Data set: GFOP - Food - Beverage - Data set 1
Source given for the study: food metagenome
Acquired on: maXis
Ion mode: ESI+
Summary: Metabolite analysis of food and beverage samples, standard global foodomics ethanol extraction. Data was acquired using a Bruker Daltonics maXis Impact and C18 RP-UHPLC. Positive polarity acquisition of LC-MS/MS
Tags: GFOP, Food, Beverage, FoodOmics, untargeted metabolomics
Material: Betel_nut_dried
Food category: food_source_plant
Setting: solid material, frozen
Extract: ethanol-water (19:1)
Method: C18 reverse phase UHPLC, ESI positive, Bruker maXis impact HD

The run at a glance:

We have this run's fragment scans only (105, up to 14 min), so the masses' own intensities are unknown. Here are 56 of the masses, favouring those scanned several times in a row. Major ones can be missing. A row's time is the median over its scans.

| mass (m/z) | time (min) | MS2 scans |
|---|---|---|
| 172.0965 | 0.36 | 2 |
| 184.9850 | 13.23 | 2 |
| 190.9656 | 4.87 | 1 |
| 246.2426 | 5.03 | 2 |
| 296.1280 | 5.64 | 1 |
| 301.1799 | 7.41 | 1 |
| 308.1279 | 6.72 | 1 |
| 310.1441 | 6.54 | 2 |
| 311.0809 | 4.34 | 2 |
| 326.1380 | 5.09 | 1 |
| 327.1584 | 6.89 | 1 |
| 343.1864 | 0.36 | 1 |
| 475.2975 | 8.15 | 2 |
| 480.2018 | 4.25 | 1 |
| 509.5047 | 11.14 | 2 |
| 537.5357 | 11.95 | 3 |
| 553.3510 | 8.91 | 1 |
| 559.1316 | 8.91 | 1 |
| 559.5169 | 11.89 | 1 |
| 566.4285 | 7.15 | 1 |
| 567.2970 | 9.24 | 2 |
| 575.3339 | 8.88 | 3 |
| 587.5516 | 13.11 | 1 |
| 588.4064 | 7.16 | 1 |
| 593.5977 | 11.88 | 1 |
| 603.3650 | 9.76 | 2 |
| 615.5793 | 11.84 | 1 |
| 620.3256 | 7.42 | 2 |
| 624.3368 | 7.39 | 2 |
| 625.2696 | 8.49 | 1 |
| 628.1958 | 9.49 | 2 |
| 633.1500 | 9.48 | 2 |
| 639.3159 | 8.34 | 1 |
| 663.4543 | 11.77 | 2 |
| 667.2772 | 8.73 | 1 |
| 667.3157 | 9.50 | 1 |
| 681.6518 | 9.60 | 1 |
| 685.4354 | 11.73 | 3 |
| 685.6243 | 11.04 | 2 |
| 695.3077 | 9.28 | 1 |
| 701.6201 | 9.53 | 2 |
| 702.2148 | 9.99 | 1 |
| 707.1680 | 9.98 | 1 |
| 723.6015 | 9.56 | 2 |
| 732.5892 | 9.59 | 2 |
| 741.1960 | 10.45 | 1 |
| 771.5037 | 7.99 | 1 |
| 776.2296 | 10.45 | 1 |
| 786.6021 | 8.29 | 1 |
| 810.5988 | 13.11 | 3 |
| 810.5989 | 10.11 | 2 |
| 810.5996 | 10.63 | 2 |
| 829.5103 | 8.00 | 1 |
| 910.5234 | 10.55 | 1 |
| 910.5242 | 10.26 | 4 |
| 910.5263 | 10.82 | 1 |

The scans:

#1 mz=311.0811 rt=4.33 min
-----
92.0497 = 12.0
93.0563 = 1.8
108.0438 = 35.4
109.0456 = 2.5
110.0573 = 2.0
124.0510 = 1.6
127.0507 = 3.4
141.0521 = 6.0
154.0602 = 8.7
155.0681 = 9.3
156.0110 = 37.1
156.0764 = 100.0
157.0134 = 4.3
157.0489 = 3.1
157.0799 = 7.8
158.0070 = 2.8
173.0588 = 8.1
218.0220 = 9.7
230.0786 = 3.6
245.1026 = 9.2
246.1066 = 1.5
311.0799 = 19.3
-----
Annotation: Likely Sulfadimethoxine, COc1cc(NS(=O)(=O)c2ccc(N)cc2)nc(OC)n1 (C12H14N4O4S, [M+H]+). Class: Benzene and substituted derivatives.
Fragment ions:
92.0497 = C6H6N+
108.0438 = C6H6NO+
154.0602 = C6H8N3O2+
156.0110 = C6H6NO2S+
156.0764 = C6H10N3O2+
218.0220 = C6H8N3O4S+
245.1026 = C12H13N4O2+
311.0799 = C12H15N4O4S+ precursor
Candidates for C12H14N4O4S [M+H]+, with the chance of each:
Sulfadimethoxine, COc1cc(NS(=O)(=O)c2ccc(N)cc2)nc(OC)n1 79%
sulphamoprine, COc1cc(OC)nc(NS(=O)(=O)c2ccc(N)cc2)n1 9%
Sulfadoxine, COc1ncnc(NS(=O)(=O)c2ccc(N)cc2)c1OC 5%
other 7%

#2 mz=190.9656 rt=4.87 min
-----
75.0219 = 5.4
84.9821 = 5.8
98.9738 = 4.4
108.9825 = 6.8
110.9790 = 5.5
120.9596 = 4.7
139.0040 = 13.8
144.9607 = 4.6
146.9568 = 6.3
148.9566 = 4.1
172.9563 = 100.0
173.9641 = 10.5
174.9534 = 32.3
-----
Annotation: C7H5Cl2O2+; most likely C7H4Cl2O2 as [M+H]+. No structure assigned. Class: Benzene and substituted derivatives.
Fragment ions:
120.9596 = C4H3Cl2+
144.9607 = C6H3Cl2+
172.9563 = C7H3Cl2O+
173.9641 = C7H4Cl2O+•
Candidates for C7H4Cl2O2 [M+H]+, with the chance of each:
2,4-Dichlorobenzoic acid, O=C(O)c1ccc(Cl)cc1Cl 45%
2,6-dichlorobenzoic acid, O=C(O)c1c(Cl)cccc1Cl 5%
2,5-dichlorobenzoic acid, O=C(O)c1cc(Cl)ccc1Cl 5%
other 45%

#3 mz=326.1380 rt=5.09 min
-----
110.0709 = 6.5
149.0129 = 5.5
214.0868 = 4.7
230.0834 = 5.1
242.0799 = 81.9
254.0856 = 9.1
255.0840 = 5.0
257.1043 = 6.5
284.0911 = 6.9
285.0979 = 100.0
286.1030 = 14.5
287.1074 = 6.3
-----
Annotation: C19H20NO4+; most likely C19H19NO4 as [M+H]+. No structure assigned.
Fragment ions:
214.0868 = C13H12NO2+
242.0799 = C14H12NO3+
284.0911 = C16H14NO4+
285.0979 = C16H15NO4+•

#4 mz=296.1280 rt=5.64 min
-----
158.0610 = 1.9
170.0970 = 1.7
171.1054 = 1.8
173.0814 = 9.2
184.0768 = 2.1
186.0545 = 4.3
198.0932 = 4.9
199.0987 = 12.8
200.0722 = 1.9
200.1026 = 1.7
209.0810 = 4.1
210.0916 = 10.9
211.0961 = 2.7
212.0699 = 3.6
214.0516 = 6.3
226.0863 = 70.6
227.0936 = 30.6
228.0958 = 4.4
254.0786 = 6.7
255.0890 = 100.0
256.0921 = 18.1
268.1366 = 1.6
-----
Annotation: C18H18NO3+; most likely C18H17NO3 as [M+H]+. No structure assigned.
Fragment ions:
186.0545 = C11H8NO2+
199.0987 = C13H13NO+•
210.0916 = C14H12NO+
226.0863 = C14H12NO2+
227.0936 = C14H13NO2+•
255.0890 = C15H13NO3+•

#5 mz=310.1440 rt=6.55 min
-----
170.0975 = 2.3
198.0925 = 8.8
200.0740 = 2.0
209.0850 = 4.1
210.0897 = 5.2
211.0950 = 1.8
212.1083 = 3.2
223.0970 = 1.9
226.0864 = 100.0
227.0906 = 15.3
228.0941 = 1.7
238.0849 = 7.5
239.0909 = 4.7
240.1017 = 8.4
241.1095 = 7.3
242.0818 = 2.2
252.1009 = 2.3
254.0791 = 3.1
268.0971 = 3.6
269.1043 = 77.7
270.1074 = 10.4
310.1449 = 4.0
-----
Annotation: C19H20NO3+; most likely C19H19NO3 as [M+H]+. No structure assigned.
Fragment ions:
198.0925 = C13H12NO+
226.0864 = C14H12NO2+
238.0849 = C15H12NO2+
240.1017 = C15H14NO2+
269.1043 = C16H15NO3+•
310.1449 = C19H20NO3+ precursor

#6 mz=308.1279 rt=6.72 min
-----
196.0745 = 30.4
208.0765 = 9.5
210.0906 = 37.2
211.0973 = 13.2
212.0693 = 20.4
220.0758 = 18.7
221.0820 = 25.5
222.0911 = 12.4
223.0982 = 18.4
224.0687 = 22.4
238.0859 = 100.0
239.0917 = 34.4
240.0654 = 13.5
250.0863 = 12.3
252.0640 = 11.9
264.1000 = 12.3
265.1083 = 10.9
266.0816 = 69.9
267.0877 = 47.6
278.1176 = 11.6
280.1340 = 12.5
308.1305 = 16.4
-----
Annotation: C19H18NO3+; most likely C19H17NO3 as [M+H]+. No structure assigned.
Fragment ions:
196.0745 = C13H10NO+
208.0765 = C14H10NO+
210.0906 = C14H12NO+
212.0693 = C13H10NO2+
220.0758 = C15H10NO+
222.0911 = C15H12NO+
223.0982 = C15H13NO+•
238.0859 = C15H12NO2+
240.0654 = C14H10NO3+
250.0863 = C16H12NO2+
252.0640 = C15H10NO3+
265.1083 = C17H15NO2+•
266.0816 = C16H12NO3+
267.0877 = C16H13NO3+•
278.1176 = C18H16NO2+
280.1340 = C18H18NO2+
308.1305 = C19H18NO3+ precursor

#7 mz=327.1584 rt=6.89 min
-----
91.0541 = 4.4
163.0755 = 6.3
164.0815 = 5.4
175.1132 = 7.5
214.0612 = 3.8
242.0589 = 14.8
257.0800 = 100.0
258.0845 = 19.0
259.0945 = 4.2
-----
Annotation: C20H23O4+; most likely C20H22O4 as [M+H]+. No structure assigned.
Fragment ions:
91.0541 = C7H7+
163.0755 = C10H11O2+
257.0800 = C15H13O4+

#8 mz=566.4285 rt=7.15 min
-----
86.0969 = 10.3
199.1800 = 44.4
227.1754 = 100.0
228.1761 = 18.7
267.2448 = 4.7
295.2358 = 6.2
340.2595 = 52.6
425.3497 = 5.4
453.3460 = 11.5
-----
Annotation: C30H56N5O5+; most likely C30H55N5O5 as [M+H]+. No structure assigned. Class: Carboxylic acids and derivatives.
Fragment ions:
86.0969 = C5H12N+
199.1800 = C11H23N2O+
227.1754 = C12H23N2O2+
267.2448 = C16H31N2O+
340.2595 = C18H34N3O3+
425.3497 = C23H45N4O3+
Candidates for C30H55N5O5 [M+H]+, with the chance of each:
CC(C)CC1NC(=O)C(CC(C)C)NC(=O)C(CC(C)C)NC(=O)C(CC(C)C)NC(=O)C(CC(C)C)NC1=O 19%
Viscumamide, CCC(C)C1NC(=O)C(CC(C)C)NC(=O)C(C(C)CC)NC(=O)C(CC(C)C)NC(=O)C(CC(C)C)NC1=O 13%
Clavatustide C, CCC(C)C1NC(=O)C(CC(C)C)NC(=O)C(CC(C)C)NC(=O)C(CC(C)C)NC(=O)C(C(C)CC)NC1=O 7%
Cyclo-(L-Ile-Leu-Leu-Leu-Leu), CCC(C)C1NC(=O)C(CC(C)C)NC(=O)C(CC(C)C)NC(=O)C(CC(C)C)NC(=O)C(CC(C)C)NC1=O 7%
other 54%

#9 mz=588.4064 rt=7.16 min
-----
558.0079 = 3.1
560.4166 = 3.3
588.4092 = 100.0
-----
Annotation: Comes out with scan 8, and the two masses fit one molecule, C30H55N5O5, as [M+H]+ there and [M+Na]+ here. Tentatively Viscumamide, CCC(C)C1NC(=O)C(CC(C)C)NC(=O)C(C(C)CC)NC(=O)C(CC(C)C)NC(=O)C(CC(C)C)NC1=O or a related isomer (C30H55N5O5, [M+Na]+). Class: Carboxylic acids and derivatives. Another ion of the same compound would help confirm this.
Fragment ions:
560.4166 = C29H55N5NaO4+
588.4092 = C30H55N5NaO5+ precursor

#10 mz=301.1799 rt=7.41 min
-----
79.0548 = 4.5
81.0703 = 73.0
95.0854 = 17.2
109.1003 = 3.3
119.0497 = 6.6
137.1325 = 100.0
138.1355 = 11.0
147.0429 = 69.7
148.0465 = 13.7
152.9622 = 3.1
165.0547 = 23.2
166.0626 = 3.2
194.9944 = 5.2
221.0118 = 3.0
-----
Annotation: C19H25O3+; most likely C19H24O3 as [M+H]+. No structure assigned. Class: Cinnamic acids and derivatives.
Fragment ions:
79.0548 = C6H7+
81.0703 = C6H9+
95.0854 = C7H11+
119.0497 = C8H7O+
137.1325 = C10H17+
165.0547 = C9H9O3+
Candidates for C19H24O3 [M+H]+, with the chance of each:
CC1(C)C2CCC1(C)C(OC(=O)C=Cc1ccc(O)cc1)C2 35%
CC12CCC(C(OC(=O)C=Cc3ccc(O)cc3)C1)C2(C)C 17%
CC12CCC(C1)C(C)(C)C2OC(=O)C=Cc1ccc(O)cc1 6%
other 42%

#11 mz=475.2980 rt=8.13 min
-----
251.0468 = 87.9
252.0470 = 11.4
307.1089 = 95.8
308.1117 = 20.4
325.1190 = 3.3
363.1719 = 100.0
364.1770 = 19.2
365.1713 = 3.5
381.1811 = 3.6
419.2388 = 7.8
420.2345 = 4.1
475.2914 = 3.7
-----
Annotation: C28H44O4P+; most likely C28H43O4P as [M+H]+. No structure assigned. Class: Organic phosphoric acids and derivatives.
Fragment ions:
251.0468 = C12H12O4P+
307.1089 = C16H20O4P+
363.1719 = C20H28O4P+
475.2914 = C28H44O4P+ precursor

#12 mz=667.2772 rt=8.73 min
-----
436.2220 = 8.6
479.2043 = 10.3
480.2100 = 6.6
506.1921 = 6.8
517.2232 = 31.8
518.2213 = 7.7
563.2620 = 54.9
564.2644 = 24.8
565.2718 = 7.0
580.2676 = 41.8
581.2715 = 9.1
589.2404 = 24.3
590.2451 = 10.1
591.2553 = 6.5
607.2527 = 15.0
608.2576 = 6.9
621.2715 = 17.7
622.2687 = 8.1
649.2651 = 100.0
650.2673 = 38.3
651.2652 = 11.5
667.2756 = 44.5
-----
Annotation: C37H39N4O8+; most likely C37H38N4O8 as [M+H]+. No structure assigned. Class: Tetrapyrroles and derivatives.
Fragment ions:
436.2220 = C25H30N3O4+
479.2043 = C28H31O7+
480.2100 = C26H30N3O6+
506.1921 = C27H28N3O7+
518.2213 = C36H28N3O+
565.2718 = C35H37N2O5+
589.2404 = C32H35N3O8+•
607.2527 = C35H35N4O6+
621.2715 = C36H37N4O6+
649.2651 = C37H37N4O7+
667.2756 = C37H39N4O8+ precursor
Candidates for C37H38N4O8 [M+H]+, with the chance of each:
C=CC1=C(C)C2=NC1=CC1=NC(=C(CC)C1=CO)C=C1N=C3C(=C1C)C(=O)OC(O)(C(=O)OC)C3=C1NC(=C2)C(C)C1CCC(=O)OCC 13%
other 87%

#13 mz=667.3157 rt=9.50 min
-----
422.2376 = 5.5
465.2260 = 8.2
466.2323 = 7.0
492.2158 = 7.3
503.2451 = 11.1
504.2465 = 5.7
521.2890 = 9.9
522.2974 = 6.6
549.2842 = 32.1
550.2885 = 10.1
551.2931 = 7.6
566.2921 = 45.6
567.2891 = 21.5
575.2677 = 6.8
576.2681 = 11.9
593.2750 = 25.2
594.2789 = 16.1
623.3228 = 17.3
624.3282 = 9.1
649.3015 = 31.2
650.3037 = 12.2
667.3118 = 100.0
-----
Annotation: C38H43N4O7+; most likely C38H42N4O7 as [M+H]+. No structure assigned. Class: Tetrapyrroles and derivatives.
Fragment ions:
422.2376 = C29H30N2O+•
466.2323 = C26H32N3O5+
551.2931 = C35H39N2O4+
566.2921 = C36H40NO5+
575.2677 = C35H35N4O4+
576.2681 = C32H38N3O7+
593.2750 = C35H37N4O5+
623.3228 = C37H43N4O5+
649.3015 = C38H41N4O6+
667.3118 = C38H43N4O7+ precursor
Candidates for C38H42N4O7 [M+H]+, with the chance of each:
C=Cc1c(C)c2cc3nc(c4c5nc(cc6[nH]c(cc1[nH]2)c(C)c6CC)C(C)=C5C(=O)OC4(O)C(=O)OCC)C(CCC(=O)OCC)C3C 44%
COC(=O)CCC1=C(C)C2=NC1=CC1=NC(=Cc3[nH]c(c(=C(C)O)c3C)=CC3=NC(=C2)C(CCC(=O)OC)=C3C)C(C)=C1CCC(=O)OC 6%
CCOC(=O)CC(O)=c1c(C)c2[nH]c1=CC1=NC(=CC3=NC(=CC4=NC(=C2)C(C)=C4CCC(=O)OC)C(CCC(=O)OC)=C3C)C(C)=C1C 4%
other 46%

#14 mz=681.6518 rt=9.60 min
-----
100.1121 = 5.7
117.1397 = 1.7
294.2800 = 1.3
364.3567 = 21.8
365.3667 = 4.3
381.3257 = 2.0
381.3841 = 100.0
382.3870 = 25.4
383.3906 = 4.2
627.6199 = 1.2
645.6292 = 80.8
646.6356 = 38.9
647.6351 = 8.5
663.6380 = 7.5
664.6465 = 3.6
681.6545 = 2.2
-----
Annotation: Tentatively CCCCCCC(O)CCCCCCCCCCC(=O)NCCCCCCNC(=O)CCCCCCCCCCC(O)CCCCCC or a related isomer (C42H84N2O4, [M+H]+). Class: Fatty Acyls.
Fragment ions:
100.1121 = C6H14N+
364.3567 = C24H46NO+
381.3841 = C24H49N2O+
645.6292 = C42H81N2O2+
663.6380 = C42H83N2O3+
681.6545 = C42H85N2O4+ precursor

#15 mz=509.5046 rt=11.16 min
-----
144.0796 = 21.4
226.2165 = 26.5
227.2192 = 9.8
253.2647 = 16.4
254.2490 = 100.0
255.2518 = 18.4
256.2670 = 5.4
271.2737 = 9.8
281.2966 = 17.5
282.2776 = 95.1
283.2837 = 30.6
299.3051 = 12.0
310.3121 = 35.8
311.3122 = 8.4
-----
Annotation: C32H65N2O2+; most likely C32H64N2O2 as [M+H]+. No structure assigned. Class: Fatty Acyls.
Fragment ions:
226.2165 = C14H28NO+
253.2647 = C16H33N2+
254.2490 = C16H32NO+
271.2737 = C16H35N2O+
281.2966 = C18H37N2+
282.2776 = C18H36NO+
299.3051 = C18H39N2O+
310.3121 = C20H40NO+
Candidates for C32H64N2O2 [M+H]+, with the chance of each:
N-[2-(tetradecanoylamino)ethyl]hexadecanamide, CCCCCCCCCCCCCCCC(=O)NCCNC(=O)CCCCCCCCCCCCC 50%
other 50%

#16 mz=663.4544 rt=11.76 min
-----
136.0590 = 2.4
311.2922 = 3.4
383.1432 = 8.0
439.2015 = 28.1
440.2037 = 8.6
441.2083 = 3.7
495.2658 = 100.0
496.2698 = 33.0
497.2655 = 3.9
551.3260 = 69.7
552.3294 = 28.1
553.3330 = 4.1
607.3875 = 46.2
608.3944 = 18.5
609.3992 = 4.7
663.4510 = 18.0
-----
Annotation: [M+H]+ of Tris(2,4-di-tert-butylphenyl)phosphate (C42H63O4P); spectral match. CC(C)(C)c1ccc(OP(=O)(Oc2ccc(C(C)(C)C)cc2C(C)(C)C)Oc2ccc(C(C)(C)C)cc2C(C)(C)C)c(C(C)(C)C)c1 A positional isomer or stereoisomer could give the same spectrum. (Organic acids and derivatives / Organic phosphoric acids and derivatives).
Fragment ions:
383.1432 = C22H24O4P+
439.2015 = C26H32O4P+
495.2658 = C30H40O4P+
551.3260 = C34H48O4P+
607.3875 = C38H56O4P+
663.4510 = C42H64O4P+ precursor

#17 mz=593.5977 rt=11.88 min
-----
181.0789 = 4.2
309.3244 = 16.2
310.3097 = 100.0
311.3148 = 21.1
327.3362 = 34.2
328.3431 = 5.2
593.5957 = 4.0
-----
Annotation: Likely CCCCCCCCCCCCCCCCCC(=O)NCCNC(=O)CCCCCCCCCCCCCCCCC or a close isomer (C38H76N2O2, [M+H]+). Class: Fatty Acyls.
Fragment ions:
309.3244 = C20H41N2+
310.3097 = C20H40NO+
327.3362 = C20H43N2O+
593.5957 = C38H77N2O2+ precursor

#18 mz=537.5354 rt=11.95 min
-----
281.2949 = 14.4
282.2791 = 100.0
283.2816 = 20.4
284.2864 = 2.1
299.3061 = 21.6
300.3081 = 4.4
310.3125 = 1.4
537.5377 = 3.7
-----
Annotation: Tentatively N-[2-(hexadecanoylamino)ethyl]hexadecanamide, CCCCCCCCCCCCCCCC(=O)NCCNC(=O)CCCCCCCCCCCCCCC or a related isomer (C34H68N2O2, [M+H]+). Class: Fatty Acyls.
Fragment ions:
281.2949 = C18H37N2+
282.2791 = C18H36NO+
299.3061 = C18H39N2O+
537.5377 = C34H69N2O2+ precursor

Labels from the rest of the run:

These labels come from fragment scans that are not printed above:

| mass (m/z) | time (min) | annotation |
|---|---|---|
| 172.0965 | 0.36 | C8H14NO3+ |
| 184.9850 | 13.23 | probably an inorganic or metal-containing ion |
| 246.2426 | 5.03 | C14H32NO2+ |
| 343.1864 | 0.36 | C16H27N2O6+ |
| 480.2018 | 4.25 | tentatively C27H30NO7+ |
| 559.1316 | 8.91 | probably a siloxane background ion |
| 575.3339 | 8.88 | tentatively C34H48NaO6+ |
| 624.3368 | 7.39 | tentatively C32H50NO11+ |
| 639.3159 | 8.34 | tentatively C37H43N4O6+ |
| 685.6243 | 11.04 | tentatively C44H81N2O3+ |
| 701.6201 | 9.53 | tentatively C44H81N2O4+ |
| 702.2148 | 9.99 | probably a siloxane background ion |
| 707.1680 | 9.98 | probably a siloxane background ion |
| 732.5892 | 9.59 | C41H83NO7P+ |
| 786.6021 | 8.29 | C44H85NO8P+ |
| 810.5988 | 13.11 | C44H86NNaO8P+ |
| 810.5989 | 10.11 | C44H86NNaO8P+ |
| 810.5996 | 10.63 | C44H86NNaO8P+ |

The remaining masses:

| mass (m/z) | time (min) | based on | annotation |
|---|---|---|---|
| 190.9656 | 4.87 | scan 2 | probably C7H4Cl2O2 [M+H]+ |
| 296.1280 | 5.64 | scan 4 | probably C18H17NO3 [M+H]+ |
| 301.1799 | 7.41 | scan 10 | probably C19H24O3 [M+H]+ |
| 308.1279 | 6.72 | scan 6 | probably C19H17NO3 [M+H]+ |
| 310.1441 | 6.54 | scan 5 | probably C19H19NO3 [M+H]+ |
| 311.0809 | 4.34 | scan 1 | likely Sulfadimethoxine, C12H14N4O4S [M+H]+, often an added standard |
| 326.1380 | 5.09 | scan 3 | probably C19H19NO4 [M+H]+ |
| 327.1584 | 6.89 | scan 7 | probably C20H22O4 [M+H]+ |
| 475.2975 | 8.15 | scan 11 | probably C28H43O4P [M+H]+ |
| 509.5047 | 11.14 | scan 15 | probably C32H64N2O2 [M+H]+ |
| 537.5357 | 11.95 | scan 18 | tentatively N-[2-(hexadecanoylamino)ethyl]hexadecanamide or an isomer, C34H68N2O2 [M+H]+, usually a lab contaminant |
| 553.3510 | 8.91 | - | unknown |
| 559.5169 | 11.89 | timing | probably [M+Na]+ of the molecule that gives 537.5357 (tentatively N-[2-(hexadecanoylamino)ethyl]hexadecanamide or an isomer), usually a lab contaminant |
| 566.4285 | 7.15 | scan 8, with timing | probably [M+H]+ of the molecule that gives 588.4064 (tentatively Viscumamide or an isomer) |
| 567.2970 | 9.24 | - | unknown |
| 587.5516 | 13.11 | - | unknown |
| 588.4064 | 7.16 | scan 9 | tentatively Viscumamide or an isomer, C30H55N5O5 [M+Na]+ |
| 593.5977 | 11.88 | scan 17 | likely CCCCCCCCCCCCCCCCCC(=O)NCCNC(=O)CCCCCCCCCCCCCCCCC or an isomer, C38H76N2O2 [M+H]+, usually a lab contaminant |
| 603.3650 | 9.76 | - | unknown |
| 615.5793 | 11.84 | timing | probably [M+Na]+ of the molecule that gives 593.5977 (C38H76N2O2), usually a lab contaminant |
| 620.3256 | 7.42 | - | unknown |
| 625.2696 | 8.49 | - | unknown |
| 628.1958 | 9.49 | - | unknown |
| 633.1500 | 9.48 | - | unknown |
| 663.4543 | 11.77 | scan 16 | putatively Tris(2,4-di-tert-butylphenyl)phosphate, C42H63O4P [M+H]+, usually a lab contaminant |
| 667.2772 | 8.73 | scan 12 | probably C37H38N4O8 [M+H]+ |
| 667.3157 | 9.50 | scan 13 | probably C38H42N4O7 [M+H]+ |
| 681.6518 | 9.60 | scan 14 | tentatively CCCCCCC(O)CCCCCCCCCCC(=O)NCCCCCCNC(=O)CCCCCCCCCCC(O)CCCCCC or an isomer, C42H84N2O4 [M+H]+, usually a lab contaminant |
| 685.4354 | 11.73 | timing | probably [M+Na]+ of the molecule that gives 663.4543 (putatively Tris(2,4-di-tert-butylphenyl)phosphate), usually a lab contaminant |
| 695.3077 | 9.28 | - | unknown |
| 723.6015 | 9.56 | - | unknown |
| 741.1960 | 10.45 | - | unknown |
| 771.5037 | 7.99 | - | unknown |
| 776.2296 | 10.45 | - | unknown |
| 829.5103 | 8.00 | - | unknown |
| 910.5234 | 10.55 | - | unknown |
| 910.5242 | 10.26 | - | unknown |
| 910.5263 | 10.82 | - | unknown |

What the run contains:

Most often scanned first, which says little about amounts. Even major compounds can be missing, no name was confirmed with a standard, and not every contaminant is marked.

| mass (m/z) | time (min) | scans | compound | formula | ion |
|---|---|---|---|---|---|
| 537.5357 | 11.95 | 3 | tentatively N-[2-(hexadecanoylamino)ethyl]hexadecanamide or an isomer, usually a lab contaminant | C34H68N2O2 | [M+H]+ |
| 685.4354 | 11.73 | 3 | putatively Tris(2,4-di-tert-butylphenyl)phosphate, usually a lab contaminant | C42H63O4P | probably [M+Na]+ |
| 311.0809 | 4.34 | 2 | likely Sulfadimethoxine, often an added standard | C12H14N4O4S | [M+H]+ |
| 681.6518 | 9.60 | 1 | tentatively CCCCCCC(O)CCCCCCCCCCC(=O)NCCCCCCNC(=O)CCCCCCCCCCC(O)CCCCCC or an isomer, usually a lab contaminant | C42H84N2O4 | [M+H]+ |
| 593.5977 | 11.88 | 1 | likely CCCCCCCCCCCCCCCCCC(=O)NCCNC(=O)CCCCCCCCCCCCCCCCC or an isomer, usually a lab contaminant | C38H76N2O2 | [M+H]+ |
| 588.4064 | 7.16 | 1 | tentatively Viscumamide or an isomer | C30H55N5O5 | [M+Na]+ |